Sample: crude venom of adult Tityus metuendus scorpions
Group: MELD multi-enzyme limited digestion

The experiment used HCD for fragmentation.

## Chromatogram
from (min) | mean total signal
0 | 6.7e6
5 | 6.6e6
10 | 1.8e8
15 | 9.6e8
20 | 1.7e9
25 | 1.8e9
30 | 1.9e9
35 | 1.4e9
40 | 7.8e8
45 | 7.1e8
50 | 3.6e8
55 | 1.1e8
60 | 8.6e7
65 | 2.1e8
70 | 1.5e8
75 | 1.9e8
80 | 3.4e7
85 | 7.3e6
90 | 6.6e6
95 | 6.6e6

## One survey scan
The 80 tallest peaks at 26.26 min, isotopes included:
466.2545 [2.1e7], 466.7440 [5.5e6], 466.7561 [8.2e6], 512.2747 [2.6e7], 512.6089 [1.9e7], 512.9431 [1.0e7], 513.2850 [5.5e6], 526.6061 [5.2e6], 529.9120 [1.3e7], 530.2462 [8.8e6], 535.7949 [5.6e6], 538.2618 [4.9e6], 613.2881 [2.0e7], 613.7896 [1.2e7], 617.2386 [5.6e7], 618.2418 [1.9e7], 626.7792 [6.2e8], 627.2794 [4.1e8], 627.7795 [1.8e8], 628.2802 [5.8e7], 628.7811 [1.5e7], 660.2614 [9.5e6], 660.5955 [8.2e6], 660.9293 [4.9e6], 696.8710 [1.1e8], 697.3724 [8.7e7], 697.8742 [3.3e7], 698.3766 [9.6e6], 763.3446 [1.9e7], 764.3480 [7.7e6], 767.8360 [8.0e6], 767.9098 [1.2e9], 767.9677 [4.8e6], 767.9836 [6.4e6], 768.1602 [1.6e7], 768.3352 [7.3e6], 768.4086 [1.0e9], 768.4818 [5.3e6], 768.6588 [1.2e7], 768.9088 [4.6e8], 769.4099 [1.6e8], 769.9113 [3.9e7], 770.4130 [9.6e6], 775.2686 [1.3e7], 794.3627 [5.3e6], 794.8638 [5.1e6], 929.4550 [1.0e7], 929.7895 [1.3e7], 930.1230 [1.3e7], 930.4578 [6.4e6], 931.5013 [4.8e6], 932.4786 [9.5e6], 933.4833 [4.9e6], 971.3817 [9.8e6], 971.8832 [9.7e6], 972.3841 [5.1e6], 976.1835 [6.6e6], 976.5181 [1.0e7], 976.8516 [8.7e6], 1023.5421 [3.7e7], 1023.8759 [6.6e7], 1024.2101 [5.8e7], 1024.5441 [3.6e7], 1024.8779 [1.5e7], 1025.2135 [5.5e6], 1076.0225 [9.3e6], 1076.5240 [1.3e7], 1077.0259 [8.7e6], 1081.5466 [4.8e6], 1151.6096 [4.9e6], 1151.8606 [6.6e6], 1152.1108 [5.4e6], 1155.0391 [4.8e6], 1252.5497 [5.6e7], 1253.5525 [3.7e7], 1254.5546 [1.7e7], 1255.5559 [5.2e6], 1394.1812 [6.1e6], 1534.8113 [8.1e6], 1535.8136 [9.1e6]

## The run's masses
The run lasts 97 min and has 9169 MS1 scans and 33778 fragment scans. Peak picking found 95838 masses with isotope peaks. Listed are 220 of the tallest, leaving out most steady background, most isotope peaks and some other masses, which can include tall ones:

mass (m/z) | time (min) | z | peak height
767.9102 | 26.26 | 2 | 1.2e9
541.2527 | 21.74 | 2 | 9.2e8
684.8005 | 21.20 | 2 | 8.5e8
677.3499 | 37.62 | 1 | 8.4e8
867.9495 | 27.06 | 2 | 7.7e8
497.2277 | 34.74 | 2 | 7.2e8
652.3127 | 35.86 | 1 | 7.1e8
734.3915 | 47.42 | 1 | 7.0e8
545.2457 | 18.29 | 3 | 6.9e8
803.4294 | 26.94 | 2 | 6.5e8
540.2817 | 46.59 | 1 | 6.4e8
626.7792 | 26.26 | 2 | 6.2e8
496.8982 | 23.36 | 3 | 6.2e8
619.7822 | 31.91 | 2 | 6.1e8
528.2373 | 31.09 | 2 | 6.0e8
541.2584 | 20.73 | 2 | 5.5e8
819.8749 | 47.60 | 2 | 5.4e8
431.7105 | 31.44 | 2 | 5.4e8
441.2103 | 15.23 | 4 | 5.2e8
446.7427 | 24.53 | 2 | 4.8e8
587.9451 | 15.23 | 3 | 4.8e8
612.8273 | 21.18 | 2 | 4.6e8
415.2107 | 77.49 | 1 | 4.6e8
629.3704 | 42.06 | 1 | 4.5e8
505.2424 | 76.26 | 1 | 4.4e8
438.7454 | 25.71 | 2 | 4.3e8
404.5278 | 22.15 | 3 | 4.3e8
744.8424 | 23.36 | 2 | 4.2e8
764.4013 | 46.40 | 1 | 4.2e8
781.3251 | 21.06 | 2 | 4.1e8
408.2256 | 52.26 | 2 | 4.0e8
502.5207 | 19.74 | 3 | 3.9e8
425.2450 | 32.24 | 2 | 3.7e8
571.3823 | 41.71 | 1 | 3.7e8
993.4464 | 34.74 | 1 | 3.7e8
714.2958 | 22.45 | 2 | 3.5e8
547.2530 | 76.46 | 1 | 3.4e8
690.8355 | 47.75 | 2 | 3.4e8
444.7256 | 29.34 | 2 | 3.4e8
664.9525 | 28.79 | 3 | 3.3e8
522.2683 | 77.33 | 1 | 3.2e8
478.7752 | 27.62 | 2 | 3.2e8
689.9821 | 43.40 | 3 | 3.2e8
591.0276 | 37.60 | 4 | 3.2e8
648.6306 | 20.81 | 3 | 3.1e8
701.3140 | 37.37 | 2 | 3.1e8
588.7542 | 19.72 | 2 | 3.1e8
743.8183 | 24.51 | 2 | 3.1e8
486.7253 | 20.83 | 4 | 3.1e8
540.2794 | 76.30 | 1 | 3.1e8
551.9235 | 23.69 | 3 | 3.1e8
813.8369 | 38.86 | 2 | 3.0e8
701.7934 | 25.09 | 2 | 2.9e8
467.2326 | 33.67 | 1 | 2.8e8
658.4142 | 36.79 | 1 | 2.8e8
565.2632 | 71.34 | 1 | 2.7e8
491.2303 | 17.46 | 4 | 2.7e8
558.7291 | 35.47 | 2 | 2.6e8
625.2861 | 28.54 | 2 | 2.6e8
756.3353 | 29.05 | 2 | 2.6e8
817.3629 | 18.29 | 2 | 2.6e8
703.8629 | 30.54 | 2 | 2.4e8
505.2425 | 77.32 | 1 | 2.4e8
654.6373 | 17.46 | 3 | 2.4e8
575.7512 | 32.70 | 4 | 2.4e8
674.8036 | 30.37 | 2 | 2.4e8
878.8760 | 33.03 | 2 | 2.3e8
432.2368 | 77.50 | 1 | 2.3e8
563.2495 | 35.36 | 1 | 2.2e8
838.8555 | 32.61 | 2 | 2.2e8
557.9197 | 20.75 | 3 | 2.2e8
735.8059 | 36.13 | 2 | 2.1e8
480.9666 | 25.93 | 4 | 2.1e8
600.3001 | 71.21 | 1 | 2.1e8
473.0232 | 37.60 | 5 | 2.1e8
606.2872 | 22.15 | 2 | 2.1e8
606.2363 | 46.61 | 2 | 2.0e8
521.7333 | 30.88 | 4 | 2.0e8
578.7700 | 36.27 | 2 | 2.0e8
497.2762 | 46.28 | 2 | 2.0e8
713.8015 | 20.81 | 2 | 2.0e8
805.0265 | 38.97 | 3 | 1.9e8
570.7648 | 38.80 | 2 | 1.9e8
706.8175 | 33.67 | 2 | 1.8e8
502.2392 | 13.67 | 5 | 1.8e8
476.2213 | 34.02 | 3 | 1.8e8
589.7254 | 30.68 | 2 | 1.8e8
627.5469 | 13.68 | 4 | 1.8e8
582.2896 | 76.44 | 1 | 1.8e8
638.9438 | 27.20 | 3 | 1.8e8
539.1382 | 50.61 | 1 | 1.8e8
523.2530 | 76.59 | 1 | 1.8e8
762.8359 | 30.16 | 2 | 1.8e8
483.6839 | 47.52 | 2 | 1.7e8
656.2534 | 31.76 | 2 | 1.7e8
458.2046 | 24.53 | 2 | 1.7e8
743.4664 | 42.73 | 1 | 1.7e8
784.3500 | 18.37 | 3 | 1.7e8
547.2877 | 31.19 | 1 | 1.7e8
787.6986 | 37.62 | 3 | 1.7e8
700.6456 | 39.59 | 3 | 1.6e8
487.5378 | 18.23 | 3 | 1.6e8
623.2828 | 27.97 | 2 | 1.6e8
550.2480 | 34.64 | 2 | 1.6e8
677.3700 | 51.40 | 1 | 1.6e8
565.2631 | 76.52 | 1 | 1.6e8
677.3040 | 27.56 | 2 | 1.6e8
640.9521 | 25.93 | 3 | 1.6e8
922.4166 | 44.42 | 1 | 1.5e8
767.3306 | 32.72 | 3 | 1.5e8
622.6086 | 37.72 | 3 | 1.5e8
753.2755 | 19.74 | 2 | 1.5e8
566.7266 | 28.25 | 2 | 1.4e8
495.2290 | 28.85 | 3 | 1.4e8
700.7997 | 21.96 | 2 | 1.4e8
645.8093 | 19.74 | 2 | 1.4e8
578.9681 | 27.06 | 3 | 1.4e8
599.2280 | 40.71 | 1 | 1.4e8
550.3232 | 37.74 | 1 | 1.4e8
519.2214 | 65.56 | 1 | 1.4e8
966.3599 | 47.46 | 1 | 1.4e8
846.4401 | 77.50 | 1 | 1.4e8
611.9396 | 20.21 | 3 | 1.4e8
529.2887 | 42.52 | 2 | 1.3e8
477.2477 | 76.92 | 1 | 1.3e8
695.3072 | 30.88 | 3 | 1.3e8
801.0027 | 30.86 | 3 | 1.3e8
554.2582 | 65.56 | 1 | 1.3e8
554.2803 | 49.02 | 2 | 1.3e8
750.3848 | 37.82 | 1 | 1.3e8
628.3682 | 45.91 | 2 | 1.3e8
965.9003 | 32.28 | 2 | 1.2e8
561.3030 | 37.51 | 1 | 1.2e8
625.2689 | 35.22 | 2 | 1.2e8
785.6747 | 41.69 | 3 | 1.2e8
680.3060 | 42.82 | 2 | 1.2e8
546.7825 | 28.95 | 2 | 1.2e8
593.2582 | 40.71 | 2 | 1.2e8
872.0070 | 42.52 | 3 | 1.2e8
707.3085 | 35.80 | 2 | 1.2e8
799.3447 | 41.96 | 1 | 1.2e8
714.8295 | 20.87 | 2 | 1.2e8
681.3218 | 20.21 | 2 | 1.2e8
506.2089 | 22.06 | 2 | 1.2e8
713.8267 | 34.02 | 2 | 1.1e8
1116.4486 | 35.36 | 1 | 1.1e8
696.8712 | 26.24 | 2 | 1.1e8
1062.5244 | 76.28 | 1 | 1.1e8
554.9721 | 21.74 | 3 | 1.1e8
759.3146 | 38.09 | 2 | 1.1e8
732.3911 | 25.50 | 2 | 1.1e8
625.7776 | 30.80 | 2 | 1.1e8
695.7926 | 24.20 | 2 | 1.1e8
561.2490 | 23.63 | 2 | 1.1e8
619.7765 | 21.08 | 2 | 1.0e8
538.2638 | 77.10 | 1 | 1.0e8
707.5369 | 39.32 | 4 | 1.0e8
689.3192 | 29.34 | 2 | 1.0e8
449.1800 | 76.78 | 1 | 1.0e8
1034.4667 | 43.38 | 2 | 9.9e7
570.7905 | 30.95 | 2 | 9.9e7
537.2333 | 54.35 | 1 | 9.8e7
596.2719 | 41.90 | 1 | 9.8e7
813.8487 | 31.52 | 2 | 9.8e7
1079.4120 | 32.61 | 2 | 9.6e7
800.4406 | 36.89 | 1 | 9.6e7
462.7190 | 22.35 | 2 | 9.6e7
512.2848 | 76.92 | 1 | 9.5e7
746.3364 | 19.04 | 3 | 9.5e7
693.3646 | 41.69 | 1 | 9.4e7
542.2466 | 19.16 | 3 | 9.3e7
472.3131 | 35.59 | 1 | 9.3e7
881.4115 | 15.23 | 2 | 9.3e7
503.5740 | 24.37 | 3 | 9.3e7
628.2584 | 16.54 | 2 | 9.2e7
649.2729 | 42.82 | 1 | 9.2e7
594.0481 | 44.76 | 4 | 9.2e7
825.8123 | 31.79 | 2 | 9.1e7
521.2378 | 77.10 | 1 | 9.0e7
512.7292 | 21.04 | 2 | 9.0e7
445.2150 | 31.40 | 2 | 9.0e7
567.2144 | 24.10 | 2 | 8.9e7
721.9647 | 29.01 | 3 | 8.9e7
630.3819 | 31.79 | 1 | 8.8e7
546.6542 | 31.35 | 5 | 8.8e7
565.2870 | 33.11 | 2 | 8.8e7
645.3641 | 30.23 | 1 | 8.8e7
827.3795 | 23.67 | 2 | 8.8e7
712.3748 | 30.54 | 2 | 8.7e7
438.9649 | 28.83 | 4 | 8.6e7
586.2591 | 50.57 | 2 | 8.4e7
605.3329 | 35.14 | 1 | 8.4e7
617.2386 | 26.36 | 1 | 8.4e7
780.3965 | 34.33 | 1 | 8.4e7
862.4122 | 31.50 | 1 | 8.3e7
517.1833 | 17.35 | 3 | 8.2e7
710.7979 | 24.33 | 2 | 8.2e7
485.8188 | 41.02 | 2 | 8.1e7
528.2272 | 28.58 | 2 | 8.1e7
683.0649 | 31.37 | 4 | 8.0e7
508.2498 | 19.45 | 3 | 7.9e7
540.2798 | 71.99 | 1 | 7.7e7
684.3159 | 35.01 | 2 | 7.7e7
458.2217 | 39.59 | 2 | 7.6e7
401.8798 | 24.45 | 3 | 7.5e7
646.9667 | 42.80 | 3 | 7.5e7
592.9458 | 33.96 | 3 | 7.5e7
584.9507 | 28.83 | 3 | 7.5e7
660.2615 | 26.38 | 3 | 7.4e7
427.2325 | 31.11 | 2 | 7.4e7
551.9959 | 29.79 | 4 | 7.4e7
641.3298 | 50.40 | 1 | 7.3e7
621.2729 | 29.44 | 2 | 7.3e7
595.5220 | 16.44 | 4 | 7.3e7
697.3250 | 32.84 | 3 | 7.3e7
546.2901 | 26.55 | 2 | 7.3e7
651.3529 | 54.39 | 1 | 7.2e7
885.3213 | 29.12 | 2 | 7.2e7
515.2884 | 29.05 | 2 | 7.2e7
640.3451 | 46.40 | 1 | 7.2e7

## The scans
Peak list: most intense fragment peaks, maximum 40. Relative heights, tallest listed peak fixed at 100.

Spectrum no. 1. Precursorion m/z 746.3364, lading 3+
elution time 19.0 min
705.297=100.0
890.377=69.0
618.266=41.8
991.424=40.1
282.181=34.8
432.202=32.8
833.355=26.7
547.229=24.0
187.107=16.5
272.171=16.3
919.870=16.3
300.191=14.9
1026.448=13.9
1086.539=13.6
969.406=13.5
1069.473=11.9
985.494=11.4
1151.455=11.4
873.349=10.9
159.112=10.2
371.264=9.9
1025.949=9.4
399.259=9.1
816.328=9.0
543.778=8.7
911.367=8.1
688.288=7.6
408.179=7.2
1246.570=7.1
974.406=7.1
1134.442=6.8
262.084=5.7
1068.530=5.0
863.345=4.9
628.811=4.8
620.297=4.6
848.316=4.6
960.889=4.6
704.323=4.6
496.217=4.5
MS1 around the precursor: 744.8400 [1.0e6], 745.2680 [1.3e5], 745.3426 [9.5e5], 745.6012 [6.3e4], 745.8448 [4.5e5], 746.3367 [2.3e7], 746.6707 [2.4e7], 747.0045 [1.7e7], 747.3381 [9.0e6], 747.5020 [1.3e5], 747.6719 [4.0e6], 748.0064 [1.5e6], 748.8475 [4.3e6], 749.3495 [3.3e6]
Interpretation: VSLVNKNDDTCTGQSADCPRN (prob. 85%)
Ion assignments: a2 = 159.112 | b2 = 187.107 | internal-CTG = 262.084 | b3-18 = 282.181 | b3 = 300.191 | a4 = 371.264 | b4 = 399.259 | b10^2+ = 543.778 | y8-17 = 873.349 | y8 = 890.377 | y17^2+ = 919.870 | y18-17^2+ = 960.889 | y18^2+ = 969.406 | b9 = 985.494 | y19^2+ = 1025.949 | y19^2+ M+1 = 1026.448 | b10-18 = 1068.530 | y20^2+ = 1069.473 | b10 = 1086.539 | y11 = 1151.455

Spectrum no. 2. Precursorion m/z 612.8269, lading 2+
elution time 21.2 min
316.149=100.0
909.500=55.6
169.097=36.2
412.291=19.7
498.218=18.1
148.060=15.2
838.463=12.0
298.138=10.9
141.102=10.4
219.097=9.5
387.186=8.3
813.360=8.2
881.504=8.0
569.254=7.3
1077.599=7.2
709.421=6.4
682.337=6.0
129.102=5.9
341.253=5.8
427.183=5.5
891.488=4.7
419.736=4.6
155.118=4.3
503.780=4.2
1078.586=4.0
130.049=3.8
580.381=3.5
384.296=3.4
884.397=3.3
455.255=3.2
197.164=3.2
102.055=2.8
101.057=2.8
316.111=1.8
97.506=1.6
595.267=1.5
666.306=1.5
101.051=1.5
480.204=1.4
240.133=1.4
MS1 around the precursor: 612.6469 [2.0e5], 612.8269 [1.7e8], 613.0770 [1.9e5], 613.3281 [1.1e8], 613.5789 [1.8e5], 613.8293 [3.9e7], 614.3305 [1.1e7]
Interpretation: KVLAPAEEAPAE (prob. 99%)
Ion assignments: immonium E = 102.055 | y1-18 = 130.049 | internal-AP-28 = 141.102 | y1 = 148.060 | internal-AP = 169.097 | y2 = 219.097 | internal-APA = 240.133 | y3-18 = 298.138 | y3 = 316.149 | b3 = 341.253 | a4 = 384.296 | y4 = 387.186 | b4 = 412.291 | b8^2+ = 419.736 | internal-PAEE = 427.183 | b9^2+ = 455.255 | y5-18 = 498.218 | b10^2+ = 503.780 | b6 = 580.381 | internal-PAEEAP = 595.267 | b7 = 709.421 | y8 = 813.360 | b8 = 838.463 | a9 = 881.504 | y9 = 884.397 | b9-18 = 891.488 | b9 = 909.500 | b11 = 1077.599

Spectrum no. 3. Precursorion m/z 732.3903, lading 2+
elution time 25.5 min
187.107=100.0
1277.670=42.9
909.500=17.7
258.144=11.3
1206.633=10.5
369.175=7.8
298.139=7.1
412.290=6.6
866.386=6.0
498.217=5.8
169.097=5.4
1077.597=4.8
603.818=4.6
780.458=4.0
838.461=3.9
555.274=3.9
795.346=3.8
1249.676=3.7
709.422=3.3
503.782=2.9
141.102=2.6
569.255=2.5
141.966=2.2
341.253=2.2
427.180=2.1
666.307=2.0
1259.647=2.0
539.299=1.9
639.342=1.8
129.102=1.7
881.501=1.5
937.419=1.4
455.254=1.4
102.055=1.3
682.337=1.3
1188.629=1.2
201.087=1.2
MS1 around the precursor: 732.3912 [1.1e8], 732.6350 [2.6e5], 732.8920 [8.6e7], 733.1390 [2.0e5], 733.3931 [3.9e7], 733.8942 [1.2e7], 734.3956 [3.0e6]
Against scan 2, the neutral mass is about 239.13 Da heavier. The peaks in common include scan 2's b3, b4, b7, b8, b9, b9^2+, b10^2+ and b11. Moved by the same mass, divided by the ion's charge: scan 2's b8^2+ to 539.299 (b11^2+ here), y3 to 555.274 (y6 here).
Interpretation: KVLAPAEEAPAEAPA (prob. 99%)
Ion assignments: immonium E = 102.055 | y2-18 = 169.097 | y2 = 187.107 | internal-AE = 201.087 | y3 = 258.144 | internal-PAE = 298.139 | b3 = 341.253 | y4-18 = 369.175 | b4 = 412.290 | internal-PAEE = 427.180 | b9^2+ = 455.254 | internal-PAEEA = 498.217 | b10^2+ = 503.782 | b11^2+ = 539.299 | y6 = 555.274 | b12^2+ = 603.818 | b13^2+ = 639.342 | b7 = 709.422 | b8 = 838.461 | y9-18 = 866.386 | a9 = 881.501 | b9 = 909.500 | y10-18 = 937.419 | b11 = 1077.597 | b12-18 = 1188.629 | b12 = 1206.633 | a13 = 1249.676 | b13 = 1277.670

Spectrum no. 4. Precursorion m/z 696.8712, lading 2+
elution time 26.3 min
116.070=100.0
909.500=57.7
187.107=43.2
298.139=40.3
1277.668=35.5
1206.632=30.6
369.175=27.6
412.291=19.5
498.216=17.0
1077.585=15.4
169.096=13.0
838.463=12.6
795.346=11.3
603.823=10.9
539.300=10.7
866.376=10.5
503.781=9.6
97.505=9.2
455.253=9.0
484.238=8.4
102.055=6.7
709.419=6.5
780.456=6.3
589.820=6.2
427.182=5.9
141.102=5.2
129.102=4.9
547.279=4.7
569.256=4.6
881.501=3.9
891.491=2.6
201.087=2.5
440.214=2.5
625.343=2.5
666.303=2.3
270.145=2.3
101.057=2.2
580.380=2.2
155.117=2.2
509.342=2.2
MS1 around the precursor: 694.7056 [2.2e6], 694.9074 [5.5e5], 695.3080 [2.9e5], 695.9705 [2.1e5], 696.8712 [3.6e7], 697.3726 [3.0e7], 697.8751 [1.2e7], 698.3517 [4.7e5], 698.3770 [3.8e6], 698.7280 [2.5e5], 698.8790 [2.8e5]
Relative to scan 3, this peptide measures about 71.04 Da lighter. Recurring here: that scan's b9, b9^2+, b10^2+, b11, b11^2+, b12, b12^2+ and b13. Shifted by that mass: scan 3's y2 to 116.070 (y1 here), y3 to 187.107 (y2 here), y6 to 484.238 (y5 here).
Interpretation: KVLAPAEEAPAEAP (prob. 99%)
Ion assignments: immonium E = 102.055 | y1 = 116.070 | y2-18 = 169.096 | y2 = 187.107 | internal-AE = 201.087 | y3-18 = 298.139 | y4-18 = 369.175 | b4 = 412.291 | internal-PAEE = 427.182 | b9^2+ = 455.253 | y5 = 484.238 | internal-PAEEA = 498.216 | b10^2+ = 503.781 | b5 = 509.342 | b11^2+ = 539.300 | b6 = 580.380 | b12^2+ = 603.823 | y7-18 = 666.303 | b7 = 709.419 | y8-18 = 795.346 | b8 = 838.463 | a9 = 881.501 | b9-18 = 891.491 | b9 = 909.500 | b11 = 1077.585 | b12 = 1206.632 | b13 = 1277.668

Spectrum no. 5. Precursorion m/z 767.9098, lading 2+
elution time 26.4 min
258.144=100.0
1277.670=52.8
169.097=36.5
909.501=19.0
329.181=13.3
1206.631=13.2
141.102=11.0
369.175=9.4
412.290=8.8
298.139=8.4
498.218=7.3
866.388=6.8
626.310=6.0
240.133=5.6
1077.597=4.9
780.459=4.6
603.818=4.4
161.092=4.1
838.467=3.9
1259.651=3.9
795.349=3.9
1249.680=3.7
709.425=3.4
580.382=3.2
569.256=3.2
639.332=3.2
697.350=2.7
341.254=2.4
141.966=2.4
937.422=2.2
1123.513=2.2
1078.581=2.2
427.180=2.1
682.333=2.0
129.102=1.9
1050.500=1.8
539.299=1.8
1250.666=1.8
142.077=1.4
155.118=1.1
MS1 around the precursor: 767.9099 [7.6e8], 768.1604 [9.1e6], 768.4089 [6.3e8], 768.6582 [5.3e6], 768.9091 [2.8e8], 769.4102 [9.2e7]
Against scan 3, this peptide measures about 71.04 Da heavier. Recurring here: that scan's b8, b9, b11, b11^2+, b12, b12^2+, b13 and b13^2+. Shifted by that mass: scan 3's y2 to 258.144 (y3 here), y3 to 329.181 (y4 here), y6 to 626.310 (y7 here).
Interpretation: KVLAPAEEAPAEAPAA (prob. 99%)
Ion assignments: internal-AP-28 = 141.102 | y2 = 161.092 | internal-AP = 169.097 | y3-18 = 240.133 | y3 = 258.144 | internal-PAE = 298.139 | y4 = 329.181 | b3 = 341.254 | internal-APAE = 369.175 | b4 = 412.290 | internal-PAEE = 427.180 | internal-PAEEA = 498.218 | b11^2+ = 539.299 | b6 = 580.382 | b12^2+ = 603.818 | y7 = 626.310 | b13^2+ = 639.332 | y8 = 697.350 | b7 = 709.425 | b8 = 838.467 | b9 = 909.501 | y10-18 = 937.422 | b11 = 1077.597 | y12 = 1123.513 | b12 = 1206.631 | a13 = 1249.680 | b13-18 = 1259.651 | b13 = 1277.670

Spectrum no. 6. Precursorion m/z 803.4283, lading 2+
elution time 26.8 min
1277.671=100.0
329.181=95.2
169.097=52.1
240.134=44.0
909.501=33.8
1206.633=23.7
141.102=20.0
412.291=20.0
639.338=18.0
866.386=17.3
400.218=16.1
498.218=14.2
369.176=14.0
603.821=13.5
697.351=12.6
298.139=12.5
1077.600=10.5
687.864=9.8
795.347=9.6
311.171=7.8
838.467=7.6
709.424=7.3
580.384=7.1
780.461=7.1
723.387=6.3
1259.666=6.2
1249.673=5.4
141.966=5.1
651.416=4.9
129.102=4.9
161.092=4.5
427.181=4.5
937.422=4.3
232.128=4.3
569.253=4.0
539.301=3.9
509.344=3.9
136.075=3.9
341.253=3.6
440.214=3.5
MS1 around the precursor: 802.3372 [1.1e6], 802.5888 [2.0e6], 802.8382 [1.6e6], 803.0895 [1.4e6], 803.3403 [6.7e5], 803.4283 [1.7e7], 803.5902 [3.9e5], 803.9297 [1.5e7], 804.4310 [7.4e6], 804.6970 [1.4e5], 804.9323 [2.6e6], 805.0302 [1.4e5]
Compared with scan 5, the neutral mass is about 71.04 Da heavier. Recurring here: scan 5's b9, b11, b11^2+, b12, b12^2+, b13, b13^2+ and y2. Moved by the same mass: scan 5's y3 to 329.181 (y4 here), y4 to 400.218 (y5 here), y7 to 697.351 (y8 here).
Interpretation: KVLAPAEEAPAEAPAAA (prob. 99%)
Ion assignments: internal-AP-28 = 141.102 | y2 = 161.092 | internal-AP = 169.097 | y3 = 232.128 | internal-APA = 240.134 | internal-PAE = 298.139 | y4-18 = 311.171 | y4 = 329.181 | b3 = 341.253 | internal-APAE = 369.176 | y5 = 400.218 | b4 = 412.291 | internal-PAEE = 427.181 | internal-PAEEA = 498.218 | b5 = 509.344 | b11^2+ = 539.301 | b6 = 580.384 | b12^2+ = 603.821 | b13^2+ = 639.338 | b14^2+ = 687.864 | y8 = 697.351 | b7 = 709.424 | b15^2+ = 723.387 | b8 = 838.467 | b9 = 909.501 | b11 = 1077.600 | b12 = 1206.633 | a13 = 1249.673 | b13-18 = 1259.666 | b13 = 1277.671

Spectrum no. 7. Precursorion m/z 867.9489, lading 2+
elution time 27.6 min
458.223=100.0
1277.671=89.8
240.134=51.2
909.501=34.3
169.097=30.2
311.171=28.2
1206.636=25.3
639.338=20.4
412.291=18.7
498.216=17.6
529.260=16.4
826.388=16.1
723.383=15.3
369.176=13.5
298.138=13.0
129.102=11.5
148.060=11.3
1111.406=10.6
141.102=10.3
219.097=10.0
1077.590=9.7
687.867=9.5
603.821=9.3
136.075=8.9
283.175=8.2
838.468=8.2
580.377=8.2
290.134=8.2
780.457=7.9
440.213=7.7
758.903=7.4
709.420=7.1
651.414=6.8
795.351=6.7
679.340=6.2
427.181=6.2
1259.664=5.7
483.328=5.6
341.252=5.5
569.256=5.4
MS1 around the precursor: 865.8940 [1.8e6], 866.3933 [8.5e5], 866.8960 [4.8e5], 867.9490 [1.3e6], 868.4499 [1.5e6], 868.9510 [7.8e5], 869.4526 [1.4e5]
Relative to scan 6, the neutral mass is about 129.04 Da heavier. Recurring here: scan 6's b9, b11, b12, b12^2+, b13, b13^2+, b14^2+ and b15^2+. Moved by the same mass: scan 6's y2 to 290.134 (y3 here), y4 to 458.223 (y5 here), y5 to 529.260 (y6 here), y8 to 826.388 (y9 here).
Interpretation: KVLAPAEEAPAEAPAAAE (prob. 99%)
Ion assignments: internal-AP-28 = 141.102 | y1 = 148.060 | internal-AP = 169.097 | y2 = 219.097 | internal-APA = 240.134 | y3 = 290.134 | internal-PAE = 298.138 | internal-APAA = 311.171 | b3 = 341.252 | internal-APAE = 369.176 | b4 = 412.291 | internal-PAEE = 427.181 | y5-18 = 440.213 | y5 = 458.223 | internal-PAEEA = 498.216 | y6 = 529.260 | b6 = 580.377 | b12^2+ = 603.821 | b13^2+ = 639.338 | b14^2+ = 687.867 | b7 = 709.420 | b15^2+ = 723.383 | b16^2+ = 758.903 | y9 = 826.388 | b8 = 838.468 | b9 = 909.501 | b11 = 1077.590 | b12 = 1206.636 | b13-18 = 1259.664 | b13 = 1277.671

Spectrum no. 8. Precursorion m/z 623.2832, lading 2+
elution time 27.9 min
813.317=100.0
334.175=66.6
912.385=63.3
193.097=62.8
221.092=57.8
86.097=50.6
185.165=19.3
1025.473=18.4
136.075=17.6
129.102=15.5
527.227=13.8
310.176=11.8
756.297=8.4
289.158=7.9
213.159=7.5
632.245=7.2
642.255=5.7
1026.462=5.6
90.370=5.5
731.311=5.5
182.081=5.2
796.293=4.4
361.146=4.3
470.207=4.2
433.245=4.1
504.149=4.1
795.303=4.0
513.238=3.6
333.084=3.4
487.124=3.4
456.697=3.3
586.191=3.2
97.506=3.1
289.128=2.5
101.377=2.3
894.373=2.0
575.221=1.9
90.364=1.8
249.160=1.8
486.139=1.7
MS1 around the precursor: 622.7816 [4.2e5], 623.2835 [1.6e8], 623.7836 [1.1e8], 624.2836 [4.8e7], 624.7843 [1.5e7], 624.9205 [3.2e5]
Interpretation: GYLVGNDGCKYG (prob. 99%)
Ion assignments: immonium L/I = 86.097 | immonium Y = 136.075 | internal-LV-28 = 185.165 | a2 = 193.097 | internal-LV = 213.159 | b2 = 221.092 | b3 = 334.175 | b4 = 433.245 | y9^2+ = 456.697 | y4 = 470.207 | y10^2+ = 513.238 | y5 = 527.227 | y6 = 642.255 | y7 = 756.297 | y8-18 = 795.303 | y8-17 = 796.293 | y8 = 813.317 | y9-18 = 894.373 | y9 = 912.385 | y10 = 1025.473

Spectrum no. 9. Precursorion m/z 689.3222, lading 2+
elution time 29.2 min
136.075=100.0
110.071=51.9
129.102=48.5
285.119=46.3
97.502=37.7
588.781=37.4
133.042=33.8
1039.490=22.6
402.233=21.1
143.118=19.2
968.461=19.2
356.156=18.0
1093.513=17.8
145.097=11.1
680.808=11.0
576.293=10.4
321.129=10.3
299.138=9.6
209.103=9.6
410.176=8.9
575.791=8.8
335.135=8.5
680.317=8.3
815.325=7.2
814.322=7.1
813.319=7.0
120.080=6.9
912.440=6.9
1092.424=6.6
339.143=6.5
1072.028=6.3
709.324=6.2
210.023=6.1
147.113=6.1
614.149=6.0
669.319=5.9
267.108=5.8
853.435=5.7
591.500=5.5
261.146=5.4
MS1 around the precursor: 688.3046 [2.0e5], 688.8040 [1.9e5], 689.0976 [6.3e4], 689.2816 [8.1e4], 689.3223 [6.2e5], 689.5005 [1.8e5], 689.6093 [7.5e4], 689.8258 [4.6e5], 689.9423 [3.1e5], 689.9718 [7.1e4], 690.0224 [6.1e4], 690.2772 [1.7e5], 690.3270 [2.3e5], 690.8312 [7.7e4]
Interpretation: NSHADAIEALAHE (prob. 99%)
Ion assignments: immonium H = 110.071 | internal-HA = 209.103 | y2-18 = 267.108 | y2 = 285.119 | b3-18 = 321.129 | b3 = 339.143 | y3 = 356.156 | b4 = 410.176 | y11^2+ = 588.781 | y6 = 669.319 | precursor-18^2+ = 680.317 | precursor-17^2+ = 680.808 | b7 = 709.324 | y8 = 853.435 | y9 = 968.461 | y10 = 1039.490 | b11 = 1093.513

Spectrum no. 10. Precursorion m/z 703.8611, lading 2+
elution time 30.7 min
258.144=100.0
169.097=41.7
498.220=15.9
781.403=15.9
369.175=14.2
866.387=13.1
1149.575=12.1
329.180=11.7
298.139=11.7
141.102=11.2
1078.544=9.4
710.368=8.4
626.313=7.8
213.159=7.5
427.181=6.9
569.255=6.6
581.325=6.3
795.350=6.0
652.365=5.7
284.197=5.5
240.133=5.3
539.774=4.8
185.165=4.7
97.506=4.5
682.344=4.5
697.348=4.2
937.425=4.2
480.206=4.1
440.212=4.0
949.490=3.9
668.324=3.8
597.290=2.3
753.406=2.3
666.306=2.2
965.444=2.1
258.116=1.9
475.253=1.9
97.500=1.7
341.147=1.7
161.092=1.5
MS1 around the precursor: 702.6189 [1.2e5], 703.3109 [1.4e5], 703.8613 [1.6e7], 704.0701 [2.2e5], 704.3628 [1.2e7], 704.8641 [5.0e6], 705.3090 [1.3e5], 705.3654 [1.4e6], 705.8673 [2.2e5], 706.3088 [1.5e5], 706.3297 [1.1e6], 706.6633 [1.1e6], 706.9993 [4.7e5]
Against scan 5, the neutral mass is about 128.10 Da lighter. Shared peaks include scan 5's y2, y3, y4, y7 and y8. Moved by the same mass: that scan's b3 to 213.159 (b2 here), b4 to 284.197 (b3 here), b7 to 581.325 (b6 here), b8 to 710.368 (b7 here), b9 to 781.403 (b8 here).
Interpretation: VLAPAEEAPAEAPAA (prob. 99%)
Ion assignments: internal-AP-28 = 141.102 | y2 = 161.092 | internal-AP = 169.097 | a2 = 185.165 | b2 = 213.159 | y3-18 = 240.133 | y3 = 258.144 | b3 = 284.197 | internal-PAE = 298.139 | y4 = 329.180 | internal-APAE = 369.175 | internal-PAEE = 427.181 | y5-18 = 440.212 | internal-PAEEA = 498.220 | b6 = 581.325 | y7 = 626.313 | y8 = 697.348 | b7 = 710.368 | a8 = 753.406 | b8 = 781.403 | y10-18 = 937.425 | b10 = 949.490 | b11 = 1078.544 | b12 = 1149.575

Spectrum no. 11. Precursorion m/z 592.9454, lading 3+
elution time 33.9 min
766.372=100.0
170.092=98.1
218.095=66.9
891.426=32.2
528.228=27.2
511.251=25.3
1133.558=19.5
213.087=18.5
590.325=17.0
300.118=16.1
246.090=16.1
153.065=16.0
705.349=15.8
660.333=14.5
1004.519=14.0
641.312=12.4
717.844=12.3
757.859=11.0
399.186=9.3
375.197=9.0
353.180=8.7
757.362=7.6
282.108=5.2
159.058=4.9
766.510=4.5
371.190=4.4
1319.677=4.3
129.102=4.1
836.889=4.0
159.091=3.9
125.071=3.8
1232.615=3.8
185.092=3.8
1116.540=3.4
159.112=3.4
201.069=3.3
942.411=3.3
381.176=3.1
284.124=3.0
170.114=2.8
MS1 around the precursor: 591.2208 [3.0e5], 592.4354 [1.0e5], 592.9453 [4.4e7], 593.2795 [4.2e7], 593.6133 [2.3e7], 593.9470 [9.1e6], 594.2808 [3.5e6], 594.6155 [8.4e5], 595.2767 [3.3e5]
Interpretation: NMPDSVEIWDSKNNK (prob. 99%)
Ion assignments: y1-18 = 129.102 | immonium W = 159.091 | internal-PD-28 = 185.092 | internal-PD = 213.087 | a2 = 218.095 | b2 = 246.090 | internal-PDS-18 = 282.108 | internal-PDS = 300.118 | y6^2+ = 353.180 | y3 = 375.197 | internal-PDSV = 399.186 | y13^3+ = 511.251 | internal-PDSVE = 528.228 | y5 = 590.325 | internal-PDSVEI = 641.312 | y11^2+ = 660.333 | y6 = 705.349 | y12^2+ = 717.844 | y13-18^2+ = 757.362 | y13-17^2+ = 757.859 | y13^2+ = 766.372 | y7 = 891.426 | y8 = 1004.519 | y9-17 = 1116.540 | y9 = 1133.558 | y10 = 1232.615 | y11 = 1319.677

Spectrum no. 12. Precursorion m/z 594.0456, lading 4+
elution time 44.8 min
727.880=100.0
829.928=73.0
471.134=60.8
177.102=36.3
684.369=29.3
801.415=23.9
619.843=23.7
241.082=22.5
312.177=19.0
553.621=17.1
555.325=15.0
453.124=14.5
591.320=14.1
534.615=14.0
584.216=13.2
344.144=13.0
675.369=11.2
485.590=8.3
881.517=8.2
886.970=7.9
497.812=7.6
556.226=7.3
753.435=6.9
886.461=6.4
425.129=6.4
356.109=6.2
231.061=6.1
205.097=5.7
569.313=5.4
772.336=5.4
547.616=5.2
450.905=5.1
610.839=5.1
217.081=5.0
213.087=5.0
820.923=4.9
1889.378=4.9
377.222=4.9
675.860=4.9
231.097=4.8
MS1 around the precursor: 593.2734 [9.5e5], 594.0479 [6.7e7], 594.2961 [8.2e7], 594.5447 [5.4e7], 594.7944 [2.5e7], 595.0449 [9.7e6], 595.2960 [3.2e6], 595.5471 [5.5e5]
Interpretation: EEDDLLGFSEEDLKAIKEHR (prob. 99%)
Ion assignments: internal-GF-28 = 177.102 | internal-GF = 205.097 | internal-SE = 217.081 | internal-DD = 231.061 | a2 = 231.097 | b2-18 = 241.082 | y2 = 312.177 | internal-DDL = 344.144 | b3-18 = 356.109 | y6^2+ = 377.222 | b4-18 = 471.134 | y12^3+ = 485.590 | y8^2+ = 497.812 | y13^3+ = 534.615 | y14^3+ = 553.621 | y9^2+ = 555.325 | y4 = 569.313 | b5-18 = 584.216 | y15^3+ = 591.320 | y10-18^2+ = 610.839 | y10^2+ = 619.843 | y11-18^2+ = 675.369 | y11-17^2+ = 675.860 | y11^2+ = 684.369 | y12^2+ = 727.880 | y6 = 753.435 | b7 = 772.336 | y13^2+ = 801.415 | y14-18^2+ = 820.923 | y14^2+ = 829.928 | y7 = 881.517 | y15^2+ = 886.461 | y15^2+ M+1 = 886.970

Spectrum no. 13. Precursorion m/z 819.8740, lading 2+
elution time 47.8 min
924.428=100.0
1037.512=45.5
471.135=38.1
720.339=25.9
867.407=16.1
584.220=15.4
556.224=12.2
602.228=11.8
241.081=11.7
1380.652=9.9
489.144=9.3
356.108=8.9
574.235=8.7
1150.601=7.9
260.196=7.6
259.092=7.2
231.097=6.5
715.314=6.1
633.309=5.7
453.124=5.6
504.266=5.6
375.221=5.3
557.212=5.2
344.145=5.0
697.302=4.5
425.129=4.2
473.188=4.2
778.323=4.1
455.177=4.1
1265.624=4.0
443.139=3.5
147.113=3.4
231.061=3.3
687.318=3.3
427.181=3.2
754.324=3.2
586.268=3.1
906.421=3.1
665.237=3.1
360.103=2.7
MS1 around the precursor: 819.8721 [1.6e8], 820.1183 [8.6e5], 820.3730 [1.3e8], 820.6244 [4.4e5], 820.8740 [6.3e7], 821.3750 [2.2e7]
Interpretation: EEDDLLGFSEEDLK (prob. 99%)
Ion assignments: y1 = 147.113 | internal-DD = 231.061 | a2 = 231.097 | b2-18 = 241.081 | b2 = 259.092 | y2 = 260.196 | internal-DDL = 344.145 | b3-18 = 356.108 | internal-EDD = 360.103 | y3 = 375.221 | b4-18 = 471.135 | internal-EDDL = 473.188 | b4 = 489.144 | y4 = 504.266 | a5 = 574.235 | b5-18 = 584.220 | b5 = 602.228 | y5 = 633.309 | a6 = 687.318 | b6-18 = 697.302 | b6 = 715.314 | y6 = 720.339 | b7-18 = 754.324 | y7 = 867.407 | y8-18 = 906.421 | y8 = 924.428 | y9 = 1037.512 | y10 = 1150.601 | y11 = 1265.624 | y12 = 1380.652

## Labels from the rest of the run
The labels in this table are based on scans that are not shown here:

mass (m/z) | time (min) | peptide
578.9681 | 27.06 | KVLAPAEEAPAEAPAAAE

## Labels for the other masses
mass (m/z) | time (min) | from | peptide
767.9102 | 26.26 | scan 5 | KVLAPAEEAPAEAPAA
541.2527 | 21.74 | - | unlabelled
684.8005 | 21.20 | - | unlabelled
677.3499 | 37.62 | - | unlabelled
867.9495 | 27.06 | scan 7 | KVLAPAEEAPAEAPAAAE
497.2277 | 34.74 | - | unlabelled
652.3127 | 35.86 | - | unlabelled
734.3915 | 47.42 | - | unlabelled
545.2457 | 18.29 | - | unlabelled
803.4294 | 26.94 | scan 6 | KVLAPAEEAPAEAPAAA
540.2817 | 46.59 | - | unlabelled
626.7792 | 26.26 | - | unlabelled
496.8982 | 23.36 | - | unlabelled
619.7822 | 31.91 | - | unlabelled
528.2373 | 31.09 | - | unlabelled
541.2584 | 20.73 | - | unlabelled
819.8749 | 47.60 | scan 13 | EEDDLLGFSEEDLK
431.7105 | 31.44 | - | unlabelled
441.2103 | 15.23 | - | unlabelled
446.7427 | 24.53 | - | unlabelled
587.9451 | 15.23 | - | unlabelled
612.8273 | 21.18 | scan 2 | KVLAPAEEAPAE
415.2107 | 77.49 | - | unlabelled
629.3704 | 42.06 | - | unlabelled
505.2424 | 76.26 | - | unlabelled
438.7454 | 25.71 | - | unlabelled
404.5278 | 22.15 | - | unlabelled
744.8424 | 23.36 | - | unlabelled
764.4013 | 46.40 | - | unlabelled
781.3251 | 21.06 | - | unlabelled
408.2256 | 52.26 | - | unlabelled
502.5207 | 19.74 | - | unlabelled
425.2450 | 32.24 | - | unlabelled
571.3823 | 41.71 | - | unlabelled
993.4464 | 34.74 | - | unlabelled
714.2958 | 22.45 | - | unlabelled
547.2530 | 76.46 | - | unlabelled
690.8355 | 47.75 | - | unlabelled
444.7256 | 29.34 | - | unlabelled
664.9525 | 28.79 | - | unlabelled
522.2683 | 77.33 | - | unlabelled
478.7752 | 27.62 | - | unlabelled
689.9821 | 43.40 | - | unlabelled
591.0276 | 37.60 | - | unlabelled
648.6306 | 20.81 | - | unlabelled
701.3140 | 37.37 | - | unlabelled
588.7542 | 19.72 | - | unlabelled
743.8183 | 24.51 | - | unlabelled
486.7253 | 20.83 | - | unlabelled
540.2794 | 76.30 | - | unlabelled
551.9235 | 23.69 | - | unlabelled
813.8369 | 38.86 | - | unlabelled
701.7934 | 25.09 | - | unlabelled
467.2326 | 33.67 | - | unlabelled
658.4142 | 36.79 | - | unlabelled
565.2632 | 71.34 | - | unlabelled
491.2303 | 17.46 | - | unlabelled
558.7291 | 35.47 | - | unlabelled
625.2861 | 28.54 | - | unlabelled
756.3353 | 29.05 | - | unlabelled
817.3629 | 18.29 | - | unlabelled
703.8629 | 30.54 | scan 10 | VLAPAEEAPAEAPAA
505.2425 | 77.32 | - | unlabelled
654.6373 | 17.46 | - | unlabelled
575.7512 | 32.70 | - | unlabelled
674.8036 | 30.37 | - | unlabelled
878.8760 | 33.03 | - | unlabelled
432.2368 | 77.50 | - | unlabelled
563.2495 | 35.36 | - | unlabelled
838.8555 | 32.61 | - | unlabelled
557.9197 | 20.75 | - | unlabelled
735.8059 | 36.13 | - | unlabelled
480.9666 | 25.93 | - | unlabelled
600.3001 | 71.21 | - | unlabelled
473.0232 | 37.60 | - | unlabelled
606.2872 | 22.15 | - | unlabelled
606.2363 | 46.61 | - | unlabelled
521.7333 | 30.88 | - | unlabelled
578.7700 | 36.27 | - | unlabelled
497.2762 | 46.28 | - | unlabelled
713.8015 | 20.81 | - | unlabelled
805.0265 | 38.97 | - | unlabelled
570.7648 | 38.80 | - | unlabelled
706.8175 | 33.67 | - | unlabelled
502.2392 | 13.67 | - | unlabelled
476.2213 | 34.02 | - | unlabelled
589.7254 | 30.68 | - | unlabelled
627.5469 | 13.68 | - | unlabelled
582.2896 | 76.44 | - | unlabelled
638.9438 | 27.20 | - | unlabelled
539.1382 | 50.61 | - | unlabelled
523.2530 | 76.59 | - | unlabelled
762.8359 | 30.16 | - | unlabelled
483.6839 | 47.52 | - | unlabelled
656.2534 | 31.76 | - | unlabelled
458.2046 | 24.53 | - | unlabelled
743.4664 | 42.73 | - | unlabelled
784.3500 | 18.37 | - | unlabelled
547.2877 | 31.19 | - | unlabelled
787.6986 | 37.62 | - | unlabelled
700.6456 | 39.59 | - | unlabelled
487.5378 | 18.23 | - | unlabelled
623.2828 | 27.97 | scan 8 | GYLVGNDGCKYG
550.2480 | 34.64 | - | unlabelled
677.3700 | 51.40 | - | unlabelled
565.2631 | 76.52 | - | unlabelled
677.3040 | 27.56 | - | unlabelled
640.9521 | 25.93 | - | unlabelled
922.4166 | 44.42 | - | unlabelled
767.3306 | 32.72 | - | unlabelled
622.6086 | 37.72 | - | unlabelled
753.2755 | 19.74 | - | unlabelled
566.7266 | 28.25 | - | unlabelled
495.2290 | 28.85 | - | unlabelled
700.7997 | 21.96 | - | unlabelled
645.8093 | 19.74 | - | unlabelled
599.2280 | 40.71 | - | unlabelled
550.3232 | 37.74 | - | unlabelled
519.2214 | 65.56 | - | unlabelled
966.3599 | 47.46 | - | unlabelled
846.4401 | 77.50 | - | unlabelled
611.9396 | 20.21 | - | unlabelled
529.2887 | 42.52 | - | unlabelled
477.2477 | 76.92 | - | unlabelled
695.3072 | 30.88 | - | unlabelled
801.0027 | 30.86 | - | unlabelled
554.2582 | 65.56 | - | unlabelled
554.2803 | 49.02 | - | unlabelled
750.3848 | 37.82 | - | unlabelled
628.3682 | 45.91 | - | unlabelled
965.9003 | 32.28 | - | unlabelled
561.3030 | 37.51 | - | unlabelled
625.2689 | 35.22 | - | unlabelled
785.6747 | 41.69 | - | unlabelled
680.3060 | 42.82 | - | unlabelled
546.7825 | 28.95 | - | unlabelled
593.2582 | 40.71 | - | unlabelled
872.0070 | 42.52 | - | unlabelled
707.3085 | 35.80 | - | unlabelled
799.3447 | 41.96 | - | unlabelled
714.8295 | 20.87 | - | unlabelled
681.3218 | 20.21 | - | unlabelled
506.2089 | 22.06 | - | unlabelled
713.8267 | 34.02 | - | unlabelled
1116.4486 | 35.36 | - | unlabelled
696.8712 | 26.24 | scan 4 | KVLAPAEEAPAEAP
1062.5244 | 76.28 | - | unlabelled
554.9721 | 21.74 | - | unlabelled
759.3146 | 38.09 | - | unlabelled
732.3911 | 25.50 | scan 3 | KVLAPAEEAPAEAPA
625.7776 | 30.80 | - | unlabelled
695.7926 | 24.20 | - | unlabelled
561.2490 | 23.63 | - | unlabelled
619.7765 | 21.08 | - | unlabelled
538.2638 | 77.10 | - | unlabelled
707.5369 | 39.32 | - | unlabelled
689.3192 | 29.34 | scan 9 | NSHADAIEALAHE
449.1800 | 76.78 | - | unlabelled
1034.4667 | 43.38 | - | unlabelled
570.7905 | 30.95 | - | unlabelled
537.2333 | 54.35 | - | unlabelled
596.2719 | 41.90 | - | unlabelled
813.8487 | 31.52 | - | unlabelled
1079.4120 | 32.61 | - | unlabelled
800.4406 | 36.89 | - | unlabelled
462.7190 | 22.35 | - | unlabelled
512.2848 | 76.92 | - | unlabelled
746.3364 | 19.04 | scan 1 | VSLVNKNDDTCTGQSADCPRN
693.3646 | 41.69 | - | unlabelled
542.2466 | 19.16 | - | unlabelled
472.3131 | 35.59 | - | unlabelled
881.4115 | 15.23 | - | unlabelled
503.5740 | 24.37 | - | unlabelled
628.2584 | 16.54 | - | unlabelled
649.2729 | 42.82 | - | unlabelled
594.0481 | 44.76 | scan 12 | EEDDLLGFSEEDLKAIKEHR
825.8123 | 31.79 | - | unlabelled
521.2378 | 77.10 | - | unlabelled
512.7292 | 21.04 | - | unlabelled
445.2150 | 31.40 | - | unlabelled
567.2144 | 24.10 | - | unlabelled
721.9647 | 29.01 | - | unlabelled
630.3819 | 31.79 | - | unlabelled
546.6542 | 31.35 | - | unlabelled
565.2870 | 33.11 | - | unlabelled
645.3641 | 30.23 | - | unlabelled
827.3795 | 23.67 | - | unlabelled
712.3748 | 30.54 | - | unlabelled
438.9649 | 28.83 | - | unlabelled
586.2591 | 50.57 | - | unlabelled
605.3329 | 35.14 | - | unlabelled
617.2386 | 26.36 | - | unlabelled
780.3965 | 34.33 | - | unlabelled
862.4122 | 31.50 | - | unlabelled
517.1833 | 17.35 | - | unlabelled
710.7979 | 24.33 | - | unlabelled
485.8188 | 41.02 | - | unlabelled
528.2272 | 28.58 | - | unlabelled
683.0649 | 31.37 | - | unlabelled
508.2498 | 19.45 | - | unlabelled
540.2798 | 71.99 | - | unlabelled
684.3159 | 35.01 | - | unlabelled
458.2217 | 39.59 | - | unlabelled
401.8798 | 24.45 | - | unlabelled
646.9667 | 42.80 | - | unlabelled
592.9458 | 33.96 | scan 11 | NMPDSVEIWDSKNNK
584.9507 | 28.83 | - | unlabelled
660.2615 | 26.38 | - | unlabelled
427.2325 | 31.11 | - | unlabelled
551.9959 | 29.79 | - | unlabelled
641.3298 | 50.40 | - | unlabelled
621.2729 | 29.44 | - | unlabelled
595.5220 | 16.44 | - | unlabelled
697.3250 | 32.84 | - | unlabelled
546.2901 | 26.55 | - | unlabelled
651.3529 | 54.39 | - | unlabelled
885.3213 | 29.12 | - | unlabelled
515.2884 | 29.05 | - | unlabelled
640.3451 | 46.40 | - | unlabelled